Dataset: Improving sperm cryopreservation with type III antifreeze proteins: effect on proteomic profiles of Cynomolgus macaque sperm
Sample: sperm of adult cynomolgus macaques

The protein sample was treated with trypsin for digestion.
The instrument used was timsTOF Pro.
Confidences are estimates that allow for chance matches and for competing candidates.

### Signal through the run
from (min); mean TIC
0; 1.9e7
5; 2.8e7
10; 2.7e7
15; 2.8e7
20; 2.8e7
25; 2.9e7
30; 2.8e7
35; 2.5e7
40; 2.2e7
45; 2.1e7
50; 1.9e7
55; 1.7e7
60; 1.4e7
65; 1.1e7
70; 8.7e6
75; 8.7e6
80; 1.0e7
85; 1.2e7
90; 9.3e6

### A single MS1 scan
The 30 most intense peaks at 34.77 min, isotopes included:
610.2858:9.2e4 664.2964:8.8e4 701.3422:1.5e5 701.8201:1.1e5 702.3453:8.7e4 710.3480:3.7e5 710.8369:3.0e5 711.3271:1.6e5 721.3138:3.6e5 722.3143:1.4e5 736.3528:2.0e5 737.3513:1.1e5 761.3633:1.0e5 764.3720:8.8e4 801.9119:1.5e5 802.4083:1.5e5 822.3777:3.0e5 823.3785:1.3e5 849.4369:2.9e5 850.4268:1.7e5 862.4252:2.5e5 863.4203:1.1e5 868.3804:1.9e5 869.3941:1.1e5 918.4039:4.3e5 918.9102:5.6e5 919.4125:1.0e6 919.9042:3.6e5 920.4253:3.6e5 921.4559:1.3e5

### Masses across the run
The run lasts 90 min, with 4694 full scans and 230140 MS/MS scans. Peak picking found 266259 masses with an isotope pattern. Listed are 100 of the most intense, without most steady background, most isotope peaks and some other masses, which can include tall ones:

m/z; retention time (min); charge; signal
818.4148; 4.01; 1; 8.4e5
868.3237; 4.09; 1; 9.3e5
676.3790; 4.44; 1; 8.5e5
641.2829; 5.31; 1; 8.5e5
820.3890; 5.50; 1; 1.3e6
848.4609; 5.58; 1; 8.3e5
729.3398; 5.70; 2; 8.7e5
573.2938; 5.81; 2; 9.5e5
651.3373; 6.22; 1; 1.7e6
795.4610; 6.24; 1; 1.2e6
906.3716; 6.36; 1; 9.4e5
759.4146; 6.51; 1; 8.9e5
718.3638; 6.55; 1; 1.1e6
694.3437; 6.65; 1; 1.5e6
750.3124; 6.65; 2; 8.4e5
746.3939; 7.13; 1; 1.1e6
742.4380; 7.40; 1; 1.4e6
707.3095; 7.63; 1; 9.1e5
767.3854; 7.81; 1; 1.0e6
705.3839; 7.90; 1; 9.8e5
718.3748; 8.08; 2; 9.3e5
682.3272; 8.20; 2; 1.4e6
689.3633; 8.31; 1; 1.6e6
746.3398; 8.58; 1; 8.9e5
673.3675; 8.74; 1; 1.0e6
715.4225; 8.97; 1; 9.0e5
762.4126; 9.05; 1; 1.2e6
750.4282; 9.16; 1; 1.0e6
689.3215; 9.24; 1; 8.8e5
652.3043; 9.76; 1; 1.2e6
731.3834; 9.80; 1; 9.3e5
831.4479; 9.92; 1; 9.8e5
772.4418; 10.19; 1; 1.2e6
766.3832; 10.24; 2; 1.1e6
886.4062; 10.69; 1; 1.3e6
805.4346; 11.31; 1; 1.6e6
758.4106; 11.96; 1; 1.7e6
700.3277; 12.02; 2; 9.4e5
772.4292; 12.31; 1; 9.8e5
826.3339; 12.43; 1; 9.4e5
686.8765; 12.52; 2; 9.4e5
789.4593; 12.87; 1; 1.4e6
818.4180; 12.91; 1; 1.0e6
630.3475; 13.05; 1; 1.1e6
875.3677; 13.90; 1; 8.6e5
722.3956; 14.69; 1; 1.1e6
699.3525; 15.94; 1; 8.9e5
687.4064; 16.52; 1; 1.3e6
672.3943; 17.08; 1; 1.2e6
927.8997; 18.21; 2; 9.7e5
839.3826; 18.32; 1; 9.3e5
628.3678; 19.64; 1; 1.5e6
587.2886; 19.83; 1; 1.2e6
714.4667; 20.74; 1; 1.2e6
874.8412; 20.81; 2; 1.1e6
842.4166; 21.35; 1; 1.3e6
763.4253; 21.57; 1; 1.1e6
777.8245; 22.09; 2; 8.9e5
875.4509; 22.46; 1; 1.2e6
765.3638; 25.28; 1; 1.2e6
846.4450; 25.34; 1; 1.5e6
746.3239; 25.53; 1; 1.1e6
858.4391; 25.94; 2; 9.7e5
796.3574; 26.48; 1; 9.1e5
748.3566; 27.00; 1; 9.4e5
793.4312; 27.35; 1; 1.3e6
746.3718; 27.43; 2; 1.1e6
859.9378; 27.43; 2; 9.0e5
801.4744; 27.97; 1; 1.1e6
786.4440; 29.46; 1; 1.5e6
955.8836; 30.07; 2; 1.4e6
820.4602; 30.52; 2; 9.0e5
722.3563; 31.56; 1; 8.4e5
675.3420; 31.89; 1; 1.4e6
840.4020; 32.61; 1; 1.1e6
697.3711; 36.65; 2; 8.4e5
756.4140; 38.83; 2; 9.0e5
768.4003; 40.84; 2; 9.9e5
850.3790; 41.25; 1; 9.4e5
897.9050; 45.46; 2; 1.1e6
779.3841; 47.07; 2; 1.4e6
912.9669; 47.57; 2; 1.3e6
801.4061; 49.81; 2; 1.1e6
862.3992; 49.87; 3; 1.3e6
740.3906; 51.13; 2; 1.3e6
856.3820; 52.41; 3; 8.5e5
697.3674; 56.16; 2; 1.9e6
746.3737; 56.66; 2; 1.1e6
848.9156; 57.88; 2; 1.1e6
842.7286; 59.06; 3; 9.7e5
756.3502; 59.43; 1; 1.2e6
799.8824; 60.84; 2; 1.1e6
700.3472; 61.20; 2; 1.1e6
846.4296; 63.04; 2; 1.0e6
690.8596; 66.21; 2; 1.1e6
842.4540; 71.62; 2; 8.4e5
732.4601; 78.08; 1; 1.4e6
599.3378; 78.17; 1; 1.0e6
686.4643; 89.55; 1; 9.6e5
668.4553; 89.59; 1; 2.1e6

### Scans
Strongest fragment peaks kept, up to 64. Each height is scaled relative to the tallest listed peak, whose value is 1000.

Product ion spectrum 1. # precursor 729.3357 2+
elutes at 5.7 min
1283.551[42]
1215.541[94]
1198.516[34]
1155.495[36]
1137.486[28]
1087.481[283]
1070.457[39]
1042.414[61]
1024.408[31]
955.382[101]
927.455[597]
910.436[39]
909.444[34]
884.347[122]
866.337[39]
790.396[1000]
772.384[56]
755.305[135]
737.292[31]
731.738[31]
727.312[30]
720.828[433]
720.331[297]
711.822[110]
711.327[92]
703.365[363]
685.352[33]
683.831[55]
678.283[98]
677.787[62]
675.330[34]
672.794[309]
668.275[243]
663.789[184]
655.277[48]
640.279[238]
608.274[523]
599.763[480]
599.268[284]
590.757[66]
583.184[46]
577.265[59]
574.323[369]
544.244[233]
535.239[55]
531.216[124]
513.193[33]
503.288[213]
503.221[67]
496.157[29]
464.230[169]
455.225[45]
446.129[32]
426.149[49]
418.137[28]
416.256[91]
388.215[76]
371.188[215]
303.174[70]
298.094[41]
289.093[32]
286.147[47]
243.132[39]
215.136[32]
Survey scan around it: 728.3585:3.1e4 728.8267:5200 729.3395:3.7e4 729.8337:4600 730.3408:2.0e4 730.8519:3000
Peak labels: y2 +QR (303.174), y3 +L (416.256), y4 +S (503.288), y5 +A (574.323), y6 +E (703.365), y7 +S (790.396), y8 +H (927.455), y8²⁺ (464.230), y9 +C(cam) (1087.481), y9²⁺ (544.244), y10 +Q (1215.541), y10²⁺ (608.274), y11²⁺ +E (672.794), b2 +LE (243.132), b3 +Q (371.188), b4 +C(cam) (531.216), b5 +H (668.275), b6 +S (755.305), b7 +E (884.347), b8 +A (955.382), b9 +S (1042.414), b10 +L (1155.495), b11 +Q (1283.551), y2-NH3 (286.147), y6-H2O (685.352), y7-H2O (772.384), y8-H2O (909.444), y8-H2O²⁺ (455.225), y9-NH3 (1070.457), y9-H2O²⁺ (535.239), y10-NH3 (1198.516), y10-H2O²⁺ (599.268), y10-NH3²⁺ (599.763), y11-H2O²⁺ (663.789), b6-H2O (737.292), b7-H2O (866.337), b9-H2O (1024.408), b9-NH3²⁺ (513.193), b10-H2O (1137.486), a2 (215.136), a4 (503.221), a5 (640.279), a6 (727.312), prec-H2O²⁺ (720.331), prec-NH3²⁺ (720.828), int QC(cam) (289.093), int C(cam)H (298.094), int EQC(cam) (418.137), int QC(cam)H (426.149)
Proposed peptide: LEQC(cam)HSEASLQR
Estimated probability: 99%

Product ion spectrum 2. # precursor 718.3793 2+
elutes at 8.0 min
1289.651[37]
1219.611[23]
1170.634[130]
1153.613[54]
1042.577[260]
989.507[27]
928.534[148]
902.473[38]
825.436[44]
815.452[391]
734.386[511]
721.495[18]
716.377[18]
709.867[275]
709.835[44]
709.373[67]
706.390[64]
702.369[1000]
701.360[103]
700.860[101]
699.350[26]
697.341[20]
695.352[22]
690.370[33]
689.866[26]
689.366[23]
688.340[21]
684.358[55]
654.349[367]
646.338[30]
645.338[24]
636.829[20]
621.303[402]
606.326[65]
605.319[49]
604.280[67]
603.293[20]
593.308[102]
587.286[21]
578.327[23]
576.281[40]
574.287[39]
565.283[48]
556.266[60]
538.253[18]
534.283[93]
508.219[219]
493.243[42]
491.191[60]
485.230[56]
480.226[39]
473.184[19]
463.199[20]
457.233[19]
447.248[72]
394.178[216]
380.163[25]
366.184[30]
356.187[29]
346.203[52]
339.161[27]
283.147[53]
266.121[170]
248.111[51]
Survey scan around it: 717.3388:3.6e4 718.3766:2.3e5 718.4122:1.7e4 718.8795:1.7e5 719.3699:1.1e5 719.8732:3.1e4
Peak labels: y4 (346.203), y5 +T (447.248), y6 +S (534.283), y7 +A (605.319), y8 +P (702.369), y9 +I (815.452), y10 +I (928.534), y11 +N (1042.577), y12 +Q (1170.634), y13²⁺ +H (654.349), y14²⁺ +A (689.866), b3 +GAH (266.121), b4 +Q (394.178), b5 +N (508.219), b6 +I (621.303), b7 +I (734.386), b9 +PA (902.473), b10 +S (989.507), b12²⁺ +TG (574.287), b14 +AA (1289.651), y8-H2O (684.358), y12-NH3 (1153.613), b3-H2O (248.111), b5-NH3 (491.191), b6-H2O (603.293), b6-NH3 (604.280), b7-H2O (716.377), b12-H2O²⁺ (565.283), a4 (366.184), a5 (480.226), a6 (593.308), a7 (706.390), prec-H2O²⁺ (709.373), prec-NH3²⁺ (709.867), int QNI (356.187), int HQN (380.163), int PASTGA (485.230), int HQNI (493.243), y14²⁺ iso1 (690.370)
Proposed peptide: GAHQNIIPASTGAAK
Estimated probability: 99%

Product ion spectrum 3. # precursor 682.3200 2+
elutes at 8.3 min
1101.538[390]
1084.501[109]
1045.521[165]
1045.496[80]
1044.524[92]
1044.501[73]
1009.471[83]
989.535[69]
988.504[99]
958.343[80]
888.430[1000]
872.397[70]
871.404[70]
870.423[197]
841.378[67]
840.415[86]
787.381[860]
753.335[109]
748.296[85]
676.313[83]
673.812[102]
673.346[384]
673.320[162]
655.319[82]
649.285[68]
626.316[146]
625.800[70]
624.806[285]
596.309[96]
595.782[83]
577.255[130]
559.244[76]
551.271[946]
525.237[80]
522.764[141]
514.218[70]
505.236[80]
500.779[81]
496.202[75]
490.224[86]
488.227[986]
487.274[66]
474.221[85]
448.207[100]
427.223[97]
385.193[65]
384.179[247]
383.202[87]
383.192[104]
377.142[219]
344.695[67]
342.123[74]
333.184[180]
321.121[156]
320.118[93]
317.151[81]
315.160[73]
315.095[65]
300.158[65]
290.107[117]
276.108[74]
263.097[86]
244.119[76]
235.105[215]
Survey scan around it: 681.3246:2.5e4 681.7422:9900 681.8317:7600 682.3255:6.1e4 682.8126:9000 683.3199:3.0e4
Peak labels: y4 (488.227), y6 +GK (673.346), y7 +N (787.381), y8 +T (888.430), y10 +GV (1044.524), y10²⁺ (522.764), y11 +G (1101.538), y11²⁺ (551.271), y12²⁺ +F (624.806), b2 +DF (263.097), b3 +G (320.118), b4 +G (377.142), b6 +VT (577.255), y7-H2O²⁺ (385.193), y8-H2O (870.423), y8-NH3 (871.404), b6-H2O (559.244), b11-H2O (1084.501), a2 (235.105), prec-H2O²⁺ (673.320), prec-NH3²⁺ (673.812), int VTN (315.160), int PED (342.123)
Proposed peptide: DFGGVTNGKPEDK
Estimated probability: 99%

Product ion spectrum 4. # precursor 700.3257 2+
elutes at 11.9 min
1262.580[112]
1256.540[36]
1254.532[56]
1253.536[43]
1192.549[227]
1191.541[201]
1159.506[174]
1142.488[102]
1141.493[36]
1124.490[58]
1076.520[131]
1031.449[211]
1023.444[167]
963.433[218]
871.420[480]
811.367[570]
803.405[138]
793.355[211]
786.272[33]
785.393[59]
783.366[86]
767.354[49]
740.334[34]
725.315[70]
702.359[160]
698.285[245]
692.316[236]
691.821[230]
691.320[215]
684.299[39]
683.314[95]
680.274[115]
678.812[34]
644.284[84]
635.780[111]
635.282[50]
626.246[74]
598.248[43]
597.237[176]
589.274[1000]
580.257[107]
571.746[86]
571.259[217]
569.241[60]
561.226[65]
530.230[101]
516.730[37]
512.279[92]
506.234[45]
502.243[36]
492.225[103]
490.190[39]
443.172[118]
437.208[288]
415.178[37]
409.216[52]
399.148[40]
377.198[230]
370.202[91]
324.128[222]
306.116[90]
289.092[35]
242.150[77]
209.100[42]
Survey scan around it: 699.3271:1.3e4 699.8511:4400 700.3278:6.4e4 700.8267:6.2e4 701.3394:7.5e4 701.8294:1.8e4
Peak labels: y3 +TEK (377.198), y4 +D (492.225), y5 +P (589.274), y6 +L (702.359), y7 +T (803.405), y8 +C(cam) (963.433), y9 +I (1076.520), y10 +D (1191.541), y11 +A (1262.580), b2 +HA (209.100), b3 +D (324.128), b4 +I (437.208), b5 +C(cam) (597.237), b6 +T (698.285), b7 +L (811.367), b9 +PD (1023.444), b10 +T (1124.490), b11 +E (1253.536), y5-H2O (571.259), y7-H2O (785.393), b3-H2O (306.116), b6-H2O (680.274), b7-H2O (793.355), a4 (409.216), a5 (569.241), prec-H2O²⁺ (691.320), int PDTE (443.172), int DIC(cam)T (490.190), prec-H2O²⁺ iso1 (691.821), prec-H2O²⁺ iso2 (692.316), y10 iso1 (1192.549), b11 iso1 (1254.532)
Proposed peptide: HADIC(cam)TLPDTEK
Estimated probability: 99%

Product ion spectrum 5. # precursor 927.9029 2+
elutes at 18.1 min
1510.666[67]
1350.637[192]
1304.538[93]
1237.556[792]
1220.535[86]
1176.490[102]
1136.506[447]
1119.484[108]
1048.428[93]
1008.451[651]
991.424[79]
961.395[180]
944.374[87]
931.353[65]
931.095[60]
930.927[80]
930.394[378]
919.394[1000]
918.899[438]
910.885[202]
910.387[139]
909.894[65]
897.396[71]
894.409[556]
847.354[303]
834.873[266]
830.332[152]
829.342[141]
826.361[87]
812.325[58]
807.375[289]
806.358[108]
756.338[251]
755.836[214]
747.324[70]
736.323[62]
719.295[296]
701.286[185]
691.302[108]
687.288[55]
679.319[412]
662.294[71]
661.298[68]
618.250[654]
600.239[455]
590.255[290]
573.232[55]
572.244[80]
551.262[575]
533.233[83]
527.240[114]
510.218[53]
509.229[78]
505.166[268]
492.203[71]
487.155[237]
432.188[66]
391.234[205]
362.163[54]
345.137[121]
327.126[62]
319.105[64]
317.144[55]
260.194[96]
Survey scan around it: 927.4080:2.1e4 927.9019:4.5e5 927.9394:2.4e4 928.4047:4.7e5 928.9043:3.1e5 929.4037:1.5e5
Peak labels: y2 +LK (260.194), y3 +M (391.234), y4 +C(cam) (551.262), y5 +Q (679.319), y6 +Q (807.375), y7 +S (894.409), y8 +N (1008.451), y9 +Q (1136.506), y10 +T (1237.556), y11 +I (1350.637), y12 +C(cam) (1510.666), y12²⁺ (755.836), y13²⁺ +T (806.358), y14²⁺ +G (834.873), b4 (345.137), b5 +C(cam) (505.166), b6 +I (618.250), b7 +T (719.295), b8 +Q (847.354), b9 +N (961.395), b10 +S (1048.428), b11 +Q (1176.490), b12 +Q (1304.538), y5-NH3 (662.294), y8-NH3 (991.424), y9-NH3 (1119.484), y10-NH3 (1220.535), y12-NH3²⁺ (747.324), y14-NH3²⁺ (826.361), b4-H2O (327.126), b5-H2O (487.155), b6-H2O (600.239), b7-H2O (701.286), b8-H2O (829.342), b8-NH3 (830.332), b9-NH3 (944.374), a4 (317.144), a6 (590.255), a7 (691.302), prec-H2O²⁺ (918.899), prec-NH3²⁺ (919.394), int GTC(cam) (319.105), int GTC(cam)I (432.188), y12²⁺ iso1 (756.338)
Proposed peptide: GEGTC(cam)ITQNSQQC(cam)MLK
Estimated probability: 99%

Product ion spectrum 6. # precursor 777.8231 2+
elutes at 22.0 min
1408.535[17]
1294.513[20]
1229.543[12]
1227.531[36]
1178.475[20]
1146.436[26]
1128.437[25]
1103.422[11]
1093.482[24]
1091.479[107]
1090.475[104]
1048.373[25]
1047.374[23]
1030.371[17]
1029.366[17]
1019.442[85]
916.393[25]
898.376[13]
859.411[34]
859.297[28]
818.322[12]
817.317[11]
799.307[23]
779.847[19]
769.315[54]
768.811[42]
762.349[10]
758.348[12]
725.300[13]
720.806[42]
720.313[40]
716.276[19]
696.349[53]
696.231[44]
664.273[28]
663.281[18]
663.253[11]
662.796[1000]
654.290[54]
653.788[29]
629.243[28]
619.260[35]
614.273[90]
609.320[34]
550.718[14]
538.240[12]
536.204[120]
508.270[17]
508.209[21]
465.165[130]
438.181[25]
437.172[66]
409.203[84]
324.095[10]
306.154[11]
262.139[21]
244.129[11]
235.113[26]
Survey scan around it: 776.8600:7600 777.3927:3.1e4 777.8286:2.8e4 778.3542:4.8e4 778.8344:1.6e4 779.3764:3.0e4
Peak labels: y2 +DK (262.139), y3 +F (409.203), y4 +V (508.270), y5 +T (609.320), y6 +S (696.349), y7 +Y (859.411), y8 +C(cam) (1019.442), y9 +A (1090.475), y10 +H (1227.531), y10²⁺ (614.273), y11²⁺ +P (662.796), y12²⁺ +D (720.313), b4 (465.165), b5 +A (536.204), b6 +C(cam) (696.231), b7 +Y (859.297), b9 +ST (1047.374), b10 +V (1146.436), b12 +FD (1408.535), y2-H2O (244.129), y11-H2O²⁺ (653.788), y11-NH3²⁺ (654.290), b9-H2O (1029.366), b10-H2O (1128.437), a4 (437.172), a5 (508.209), prec-H2O²⁺ (768.811), prec-NH3²⁺ (769.315), int PHA (306.154), int PHAC(cam)Y (629.243), int PHAC(cam)YS (716.276), b9-H2O iso1 (1030.371), b9 iso1 (1048.373), y9 iso1 (1091.479)
Proposed peptide: DDPHAC(cam)YSTVFDK
Estimated probability: 99%

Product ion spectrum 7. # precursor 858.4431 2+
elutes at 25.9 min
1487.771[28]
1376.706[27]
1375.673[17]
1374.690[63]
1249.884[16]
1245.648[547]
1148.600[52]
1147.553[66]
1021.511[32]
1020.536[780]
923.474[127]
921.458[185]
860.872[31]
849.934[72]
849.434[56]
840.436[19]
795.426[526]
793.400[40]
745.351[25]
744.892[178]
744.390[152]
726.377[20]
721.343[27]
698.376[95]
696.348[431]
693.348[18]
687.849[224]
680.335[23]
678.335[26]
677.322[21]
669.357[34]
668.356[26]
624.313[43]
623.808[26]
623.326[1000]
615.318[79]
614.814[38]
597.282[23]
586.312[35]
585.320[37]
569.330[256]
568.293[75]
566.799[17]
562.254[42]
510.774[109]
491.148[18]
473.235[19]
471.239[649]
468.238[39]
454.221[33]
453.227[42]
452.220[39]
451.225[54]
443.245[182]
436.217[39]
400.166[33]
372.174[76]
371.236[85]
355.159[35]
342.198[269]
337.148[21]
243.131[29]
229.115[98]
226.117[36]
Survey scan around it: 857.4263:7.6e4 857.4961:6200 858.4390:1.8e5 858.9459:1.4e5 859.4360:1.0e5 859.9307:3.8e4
Peak labels: y3 +PVR (371.236), y5 +PT (569.330), y6 +E (698.376), y7 +P (795.426), y9 +PQ (1020.536), y9²⁺ (510.774), y10 +Q (1148.600), y11 +P (1245.648), y11²⁺ (623.326), y12 +E (1374.690), y12²⁺ (687.849), y13 +I (1487.771), y13²⁺ (744.390), b2 +VE (229.115), b3 +I (342.198), b4 +E (471.239), b5 +P (568.293), b6 +Q (696.348), b7 +P (793.400), b8 +Q (921.458), b10 +PE (1147.553), y11-NH3²⁺ (614.814), b4-H2O (453.227), b6-H2O (678.335), a4 (443.245), a6 (668.356), prec-H2O²⁺ (849.434), prec-NH3²⁺ (849.934), int PQ (226.117), int EI (243.131), int EPQ-H2O (337.148), int EPQ (355.159), int EIE (372.174), int PQPQ (451.225), int IEPQ (468.238), int PQPQPE (677.322), y13²⁺ iso1 (744.892)
Proposed peptide: VEIEPQPQPEPTPVR
Estimated probability: 99%

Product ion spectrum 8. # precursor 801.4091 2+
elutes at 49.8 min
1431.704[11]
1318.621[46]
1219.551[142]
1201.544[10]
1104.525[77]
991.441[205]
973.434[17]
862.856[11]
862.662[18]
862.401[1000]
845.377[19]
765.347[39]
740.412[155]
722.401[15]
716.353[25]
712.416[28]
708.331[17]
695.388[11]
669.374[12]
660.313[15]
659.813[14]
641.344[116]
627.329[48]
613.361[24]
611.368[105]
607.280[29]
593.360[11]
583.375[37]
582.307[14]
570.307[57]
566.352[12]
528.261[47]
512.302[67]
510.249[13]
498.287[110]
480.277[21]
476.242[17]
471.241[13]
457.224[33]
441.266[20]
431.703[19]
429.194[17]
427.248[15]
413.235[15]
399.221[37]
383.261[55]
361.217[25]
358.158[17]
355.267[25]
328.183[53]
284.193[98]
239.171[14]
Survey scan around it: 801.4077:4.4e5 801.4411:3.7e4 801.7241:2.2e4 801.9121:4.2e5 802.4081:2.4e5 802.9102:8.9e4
Peak labels: y3 +SVR (361.217), y4 +D (476.242), y5 +M (607.280), y6 +T (708.331), y7 +G (765.347), y8 +P (862.401), y8²⁺ (431.703), y9 +E (991.441), y10 +L (1104.525), y11 +D (1219.551), y12 +V (1318.621), y12²⁺ (659.813), y13 +L (1431.704), y13²⁺ (716.353), b3 +AVL (284.193), b4 +V (383.261), b5 +D (498.287), b6 +L (611.368), b7 +E (740.412), y8-NH3 (845.377), y9-H2O (973.434), y11-H2O (1201.544), b5-H2O (480.277), b6-H2O (593.360), b7-H2O (722.401), a4 (355.267), a6 (583.375), a7 (712.416), int LVD (328.183), int DLE (358.158), int VLVD (427.248), int LVDL (441.266), int VDLE (457.224), y12²⁺ iso1 (660.313)
Proposed peptide: AVLVDLEPGTMDSVR
Estimated probability: 99%

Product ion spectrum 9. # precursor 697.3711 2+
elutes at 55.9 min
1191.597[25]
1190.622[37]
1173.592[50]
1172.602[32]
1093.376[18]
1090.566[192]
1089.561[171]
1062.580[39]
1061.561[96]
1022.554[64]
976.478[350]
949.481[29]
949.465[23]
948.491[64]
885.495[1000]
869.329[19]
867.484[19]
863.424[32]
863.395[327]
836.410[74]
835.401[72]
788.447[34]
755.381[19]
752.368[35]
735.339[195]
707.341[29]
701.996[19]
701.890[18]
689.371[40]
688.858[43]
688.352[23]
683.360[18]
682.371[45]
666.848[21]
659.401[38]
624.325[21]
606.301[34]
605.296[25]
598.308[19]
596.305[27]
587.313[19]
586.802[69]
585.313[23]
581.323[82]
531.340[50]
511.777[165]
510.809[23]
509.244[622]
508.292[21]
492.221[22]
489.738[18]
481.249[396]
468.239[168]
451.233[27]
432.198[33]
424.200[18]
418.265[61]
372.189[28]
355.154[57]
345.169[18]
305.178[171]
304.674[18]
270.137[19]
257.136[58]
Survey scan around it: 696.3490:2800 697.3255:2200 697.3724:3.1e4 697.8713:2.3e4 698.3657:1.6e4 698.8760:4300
Peak labels: y3 +TGK (305.178), y4 +I (418.265), y5 +L (531.340), y6 +Q (659.401), y7 +E (788.447), y8 +P (885.495), y9 +H (1022.554), y9²⁺ (511.777), y10²⁺ +F (585.313), b3 +(pyro)-QLF (372.189), b4 +H (509.244), b5 +P (606.301), b6 +E (735.339), b7 +Q (863.395), b7²⁺ (432.198), b8 +L (976.478), b9 +I (1089.561), b10 +T (1190.622), b11²⁺ +G (624.325), y8-H2O (867.484), b4-NH3 (492.221), b10-H2O (1172.602), b10-NH3 (1173.592), b10-H2O²⁺ (586.802), a4 (481.249), a6 (707.341), a7 (835.401), a9 (1061.561), prec-H2O²⁺ (688.352), prec-NH3²⁺ (688.858), int PEQL (468.239), int PEQLI (581.323), int PEQLIT (682.371), a7 iso1 (836.410), b9 iso1 (1090.566)
Proposed peptide: (pyro)-QLFHPEQLITGK
Estimated probability: 80%
Lower-ranked matches: (pyro)-QIFHPEQLITGK, 20%
The I/L forms fit the peaks equally well.

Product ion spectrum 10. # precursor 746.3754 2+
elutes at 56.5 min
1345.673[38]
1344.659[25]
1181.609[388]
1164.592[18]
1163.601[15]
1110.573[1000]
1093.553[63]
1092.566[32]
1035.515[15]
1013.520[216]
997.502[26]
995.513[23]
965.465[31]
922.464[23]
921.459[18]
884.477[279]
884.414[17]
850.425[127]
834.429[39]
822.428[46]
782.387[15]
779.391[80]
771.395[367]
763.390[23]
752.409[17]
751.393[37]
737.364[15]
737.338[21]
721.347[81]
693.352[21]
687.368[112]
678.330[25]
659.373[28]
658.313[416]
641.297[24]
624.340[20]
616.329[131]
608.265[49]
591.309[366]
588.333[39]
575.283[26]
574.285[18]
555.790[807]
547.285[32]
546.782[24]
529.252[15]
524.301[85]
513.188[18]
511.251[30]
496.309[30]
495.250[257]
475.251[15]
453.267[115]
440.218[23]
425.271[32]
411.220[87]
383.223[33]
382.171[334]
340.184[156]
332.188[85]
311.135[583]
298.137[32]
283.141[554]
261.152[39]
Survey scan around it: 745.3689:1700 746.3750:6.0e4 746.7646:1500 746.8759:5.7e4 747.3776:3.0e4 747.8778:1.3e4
Peak labels: y2 +NK (261.152), y3 +A (332.188), y4 +Y (495.250), y5 +Y (658.313), y6 +L (771.395), y7 +L (884.477), y8 +E (1013.520), y9 +P (1110.573), y9²⁺ (555.790), y10 +A (1181.609), y10²⁺ (591.309), y11 +Y (1344.659), b2 +FY (311.135), b3 +A (382.171), b5 +PE (608.265), b6 +L (721.347), b7 +L (834.429), y8-H2O (995.513), y9-H2O (1092.566), y9-NH3 (1093.553), y9-H2O²⁺ (546.782), y10-H2O (1163.601), y10-NH3 (1164.592), a2 (283.141), a6 (693.352), prec-H2O²⁺ (737.364), int APE (298.137), int PEL (340.184), int APEL (411.220), int PELL (453.267), int LYYA (511.251), int PELLY (616.329), int PELLYY (779.391), y9-H2O²⁺ iso1 (547.285), y11 iso1 (1345.673)
Proposed peptide: FYAPELLYYANK
Estimated probability: 99%

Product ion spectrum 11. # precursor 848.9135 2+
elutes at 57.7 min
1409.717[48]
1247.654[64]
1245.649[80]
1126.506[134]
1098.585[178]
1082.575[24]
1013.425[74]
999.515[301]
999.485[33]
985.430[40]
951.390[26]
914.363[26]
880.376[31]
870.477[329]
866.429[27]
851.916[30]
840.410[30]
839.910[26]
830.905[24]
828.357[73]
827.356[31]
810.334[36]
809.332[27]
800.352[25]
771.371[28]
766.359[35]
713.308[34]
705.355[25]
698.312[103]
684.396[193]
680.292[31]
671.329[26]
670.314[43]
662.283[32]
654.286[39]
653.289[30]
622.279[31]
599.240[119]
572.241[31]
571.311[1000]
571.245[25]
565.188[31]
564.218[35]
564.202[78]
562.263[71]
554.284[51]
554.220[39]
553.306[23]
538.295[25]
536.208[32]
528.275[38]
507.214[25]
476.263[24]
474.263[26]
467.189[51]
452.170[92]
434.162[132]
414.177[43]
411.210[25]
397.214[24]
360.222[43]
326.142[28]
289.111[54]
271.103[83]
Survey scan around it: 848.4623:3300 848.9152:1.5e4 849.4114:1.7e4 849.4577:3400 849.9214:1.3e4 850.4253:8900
Peak labels: y3 +NVK (360.222), y4 +N (474.263), y5 +P (571.311), y6 +I (684.396), y7 +W (870.477), y8 +E (999.515), y9 +V (1098.585), y10 +F (1245.649), b3 +NSS (289.111), b4 +Y (452.170), b5 +F (599.240), b6 +V (698.312), b7 +E (827.356), b8 +W (1013.425), b9 +I (1126.506), y5-NH3 (554.284), b3-H2O (271.103), b4-H2O (434.162), b6-H2O (680.292), b7-H2O (809.332), a5 (571.245), a6 (670.314), a8 (985.430), prec-H2O²⁺ (839.910), int PNN (326.142), int VEWI (528.275), int FVEW (562.263), prec-H2O²⁺ iso1 (840.410)
Proposed peptide: NSSYFVEWIPNNVK
Estimated probability: 99%

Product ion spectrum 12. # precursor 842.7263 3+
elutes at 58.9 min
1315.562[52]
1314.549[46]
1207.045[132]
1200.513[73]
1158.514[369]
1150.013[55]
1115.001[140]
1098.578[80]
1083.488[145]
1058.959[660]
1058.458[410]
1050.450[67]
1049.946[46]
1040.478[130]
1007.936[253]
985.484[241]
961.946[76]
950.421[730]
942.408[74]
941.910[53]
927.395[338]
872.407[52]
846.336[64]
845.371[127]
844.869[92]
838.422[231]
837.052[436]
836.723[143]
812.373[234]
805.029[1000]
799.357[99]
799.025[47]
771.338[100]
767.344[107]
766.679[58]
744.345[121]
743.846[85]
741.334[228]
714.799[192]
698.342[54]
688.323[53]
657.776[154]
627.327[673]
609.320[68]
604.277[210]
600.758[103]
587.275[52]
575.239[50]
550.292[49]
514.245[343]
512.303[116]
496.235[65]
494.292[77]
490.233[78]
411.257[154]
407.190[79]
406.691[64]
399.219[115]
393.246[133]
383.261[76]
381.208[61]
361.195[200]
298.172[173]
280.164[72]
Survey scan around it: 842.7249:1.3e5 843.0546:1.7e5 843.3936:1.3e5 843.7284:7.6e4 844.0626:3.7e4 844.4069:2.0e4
Peak labels: y2 +WR (361.195), y3 +E (490.233), y4 +N (604.277), y5 +H (741.334), y6 +A (812.373), y6²⁺ (406.691), y7 +D (927.395), y8 +L (1040.478), y9 +C(cam) (1200.513), y9²⁺ (600.758), y10 +N (1314.549), y10²⁺ (657.776), y11²⁺ +N (714.799), y12²⁺ +I (771.338), y13²⁺ +F (844.869), y15²⁺ +PN (950.421), y16²⁺ +D (1007.936), y17²⁺ +T (1058.458), y18²⁺ +I (1115.001), y19²⁺ +S (1158.514), y20²⁺ +P (1207.045), y20³⁺ (805.029), b3 +IPS (298.172), b4 +I (411.257), b5 +T (512.303), b6 +D (627.327), b8 +PN (838.422), b9 +F (985.484), b10 +I (1098.578), b17²⁺ (961.946), b19²⁺ +NE (1083.488), y15-NH3²⁺ (941.910), y17-NH3²⁺ (1049.946), y19-NH3²⁺ (1150.013), b3-H2O (280.164), b4-H2O (393.246), b5-H2O (494.292), b6-H2O (609.320), a4 (383.261), prec-H2O³⁺ (836.723), prec-NH3³⁺ (837.052), int PSIT (399.219), int PSITD (514.245), y13²⁺ iso1 (845.371), y15-NH3²⁺ iso1 (942.408), y17-NH3²⁺ iso1 (1050.450), y17²⁺ iso1 (1058.959), y10 iso1 (1315.562)
Proposed peptide: IPSITDPNFINNC(cam)LDAHNEWR
Estimated probability: 99%

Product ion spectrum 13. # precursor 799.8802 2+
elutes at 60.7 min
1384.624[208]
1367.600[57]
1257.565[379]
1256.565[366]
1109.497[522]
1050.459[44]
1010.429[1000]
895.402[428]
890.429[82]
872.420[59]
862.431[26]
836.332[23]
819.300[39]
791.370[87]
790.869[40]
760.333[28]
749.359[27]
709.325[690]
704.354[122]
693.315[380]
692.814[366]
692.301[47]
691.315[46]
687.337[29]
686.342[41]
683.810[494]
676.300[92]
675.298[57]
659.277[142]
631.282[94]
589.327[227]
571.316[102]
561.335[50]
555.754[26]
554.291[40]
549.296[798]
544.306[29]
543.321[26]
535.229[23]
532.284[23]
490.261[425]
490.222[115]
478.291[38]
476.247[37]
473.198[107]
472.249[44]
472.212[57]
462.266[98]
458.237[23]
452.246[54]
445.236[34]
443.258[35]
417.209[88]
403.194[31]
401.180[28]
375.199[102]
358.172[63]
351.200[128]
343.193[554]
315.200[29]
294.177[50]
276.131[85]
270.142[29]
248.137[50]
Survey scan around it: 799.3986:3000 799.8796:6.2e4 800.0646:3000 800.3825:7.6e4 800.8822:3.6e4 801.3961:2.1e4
Peak labels: y2 +FK (294.177), y3 +G (351.200), y4 +T (452.246), y5 +P (549.296), y6 +C(cam) (709.325), y7 +W (895.402), y8 +D (1010.429), y9 +V (1109.497), y10 +F (1256.565), y11 +Q (1384.624), y11²⁺ (692.814), y12²⁺ +I (749.359), b3 +TIQ (343.193), b4 +F (490.261), b5 +V (589.327), b6 +D (704.354), b7 +W (890.429), b8 +C(cam) (1050.459), y6-H2O (691.315), y6-NH3 (692.301), y11-NH3 (1367.600), y11-H2O²⁺ (683.810), b4-H2O (472.249), b5-H2O (571.316), b6-H2O (686.342), b7-H2O (872.420), a3 (315.200), a4 (462.266), a5 (561.335), a7 (862.431), prec-H2O²⁺ (790.869), prec-NH3²⁺ (791.370), int QF-CO (248.137), int QF (276.131), int QFV (375.199), int VDW (401.180), int PTGF (403.194), int QFVD (490.222), y11²⁺ iso1 (693.315), y10 iso1 (1257.565)
Proposed peptide: TIQFVDWC(cam)PTGFK
Estimated probability: 99%

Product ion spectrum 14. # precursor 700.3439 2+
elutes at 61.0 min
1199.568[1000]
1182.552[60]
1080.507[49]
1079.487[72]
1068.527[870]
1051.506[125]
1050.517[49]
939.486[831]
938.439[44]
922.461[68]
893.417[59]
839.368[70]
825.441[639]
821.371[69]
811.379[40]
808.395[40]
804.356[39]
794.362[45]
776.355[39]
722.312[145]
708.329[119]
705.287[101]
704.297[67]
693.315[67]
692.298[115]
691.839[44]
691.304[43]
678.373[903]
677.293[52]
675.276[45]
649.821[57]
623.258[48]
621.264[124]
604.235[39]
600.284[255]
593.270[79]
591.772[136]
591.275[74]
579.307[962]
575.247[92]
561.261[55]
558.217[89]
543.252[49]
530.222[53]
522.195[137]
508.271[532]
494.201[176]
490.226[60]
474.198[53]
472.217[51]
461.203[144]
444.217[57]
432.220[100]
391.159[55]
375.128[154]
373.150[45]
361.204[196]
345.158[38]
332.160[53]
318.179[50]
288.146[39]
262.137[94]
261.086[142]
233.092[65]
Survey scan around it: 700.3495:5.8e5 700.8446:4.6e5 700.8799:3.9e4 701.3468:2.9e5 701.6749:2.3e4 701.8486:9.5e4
Peak labels: y2 +DK (262.137), y3 +V (361.204), y4 +F (508.271), y5 +A (579.307), y6 +V (678.373), y7 +F (825.441), y8 +N (939.486), y9 +E (1068.527), y10 +M (1199.568), y10²⁺ (600.284), y11²⁺ +V (649.821), b3 +TVM (332.160), b4 +E (461.203), b5 +N (575.247), b6 +F (722.312), b7 +V (821.371), y8-NH3 (922.461), y9-H2O (1050.517), y9-NH3 (1051.506), y10-NH3 (1182.552), y10-H2O²⁺ (591.275), y10-NH3²⁺ (591.772), b5-NH3 (558.217), b6-H2O (704.297), b6-NH3 (705.287), b7-NH3 (804.356), prec-NH3²⁺ (691.839), int ME-CO (233.092), int ME (261.086), int FVA (318.179), int ENF-H2O (373.150), int MEN (375.128), int ENF (391.159), int NFVA (432.220), int VMEN (474.198), int ENFV (490.226), int MENF (522.195)
Proposed peptide: TVMENFVAFVDK
Estimated probability: 99%

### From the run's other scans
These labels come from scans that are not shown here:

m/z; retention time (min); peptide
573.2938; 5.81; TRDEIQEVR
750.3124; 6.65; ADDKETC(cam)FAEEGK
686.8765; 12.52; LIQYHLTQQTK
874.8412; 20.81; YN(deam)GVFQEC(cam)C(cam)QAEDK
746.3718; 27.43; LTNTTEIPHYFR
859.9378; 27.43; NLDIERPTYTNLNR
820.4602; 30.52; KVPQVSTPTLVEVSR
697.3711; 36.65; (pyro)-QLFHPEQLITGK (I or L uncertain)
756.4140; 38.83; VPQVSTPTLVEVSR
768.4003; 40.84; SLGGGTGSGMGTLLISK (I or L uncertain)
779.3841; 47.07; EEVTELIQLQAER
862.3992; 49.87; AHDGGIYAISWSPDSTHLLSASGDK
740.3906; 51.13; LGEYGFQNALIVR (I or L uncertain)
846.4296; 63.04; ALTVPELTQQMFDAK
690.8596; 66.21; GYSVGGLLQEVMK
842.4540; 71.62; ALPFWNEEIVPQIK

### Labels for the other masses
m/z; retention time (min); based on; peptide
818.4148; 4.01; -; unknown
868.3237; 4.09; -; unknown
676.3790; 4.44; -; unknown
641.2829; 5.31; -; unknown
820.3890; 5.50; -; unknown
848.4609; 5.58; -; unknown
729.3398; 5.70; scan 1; LEQC(cam)HSEASLQR
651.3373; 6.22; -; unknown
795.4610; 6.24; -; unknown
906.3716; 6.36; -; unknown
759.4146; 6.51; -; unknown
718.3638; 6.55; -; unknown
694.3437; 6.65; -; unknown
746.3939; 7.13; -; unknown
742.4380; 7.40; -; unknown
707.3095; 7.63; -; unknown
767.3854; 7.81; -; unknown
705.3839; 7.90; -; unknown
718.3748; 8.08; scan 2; GAHQNIIPASTGAAK
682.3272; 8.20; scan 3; DFGGVTNGKPEDK
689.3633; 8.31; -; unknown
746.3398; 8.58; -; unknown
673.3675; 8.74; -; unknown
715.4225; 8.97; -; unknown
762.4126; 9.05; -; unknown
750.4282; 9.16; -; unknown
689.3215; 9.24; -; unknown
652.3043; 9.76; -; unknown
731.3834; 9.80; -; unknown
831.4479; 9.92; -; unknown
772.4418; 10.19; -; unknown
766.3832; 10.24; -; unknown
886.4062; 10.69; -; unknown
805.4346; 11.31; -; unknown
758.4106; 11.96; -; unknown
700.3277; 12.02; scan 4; HADIC(cam)TLPDTEK
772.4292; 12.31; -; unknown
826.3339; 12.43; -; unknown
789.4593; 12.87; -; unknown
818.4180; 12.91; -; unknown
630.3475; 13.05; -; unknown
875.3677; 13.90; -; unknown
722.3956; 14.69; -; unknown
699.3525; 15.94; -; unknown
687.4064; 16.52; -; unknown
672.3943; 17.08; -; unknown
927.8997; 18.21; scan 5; GEGTC(cam)ITQNSQQC(cam)MLK
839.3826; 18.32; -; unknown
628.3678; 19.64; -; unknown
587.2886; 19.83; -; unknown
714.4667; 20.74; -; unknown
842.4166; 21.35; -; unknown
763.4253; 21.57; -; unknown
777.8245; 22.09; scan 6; DDPHAC(cam)YSTVFDK
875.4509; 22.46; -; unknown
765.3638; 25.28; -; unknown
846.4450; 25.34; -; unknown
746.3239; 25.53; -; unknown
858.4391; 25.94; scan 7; VEIEPQPQPEPTPVR
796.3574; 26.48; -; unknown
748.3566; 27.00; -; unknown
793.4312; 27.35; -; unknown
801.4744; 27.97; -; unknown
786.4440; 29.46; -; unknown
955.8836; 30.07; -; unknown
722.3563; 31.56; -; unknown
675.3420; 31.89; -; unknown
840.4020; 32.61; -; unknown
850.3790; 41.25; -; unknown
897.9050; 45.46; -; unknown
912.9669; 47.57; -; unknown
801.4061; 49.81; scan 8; AVLVDLEPGTMDSVR
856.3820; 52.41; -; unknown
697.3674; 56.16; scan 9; (pyro)-QLFHPEQLITGK (I or L uncertain)
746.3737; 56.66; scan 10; FYAPELLYYANK
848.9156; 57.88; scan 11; NSSYFVEWIPNNVK
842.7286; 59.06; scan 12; IPSITDPNFINNC(cam)LDAHNEWR
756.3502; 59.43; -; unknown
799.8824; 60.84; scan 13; TIQFVDWC(cam)PTGFK
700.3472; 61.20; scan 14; TVMENFVAFVDK
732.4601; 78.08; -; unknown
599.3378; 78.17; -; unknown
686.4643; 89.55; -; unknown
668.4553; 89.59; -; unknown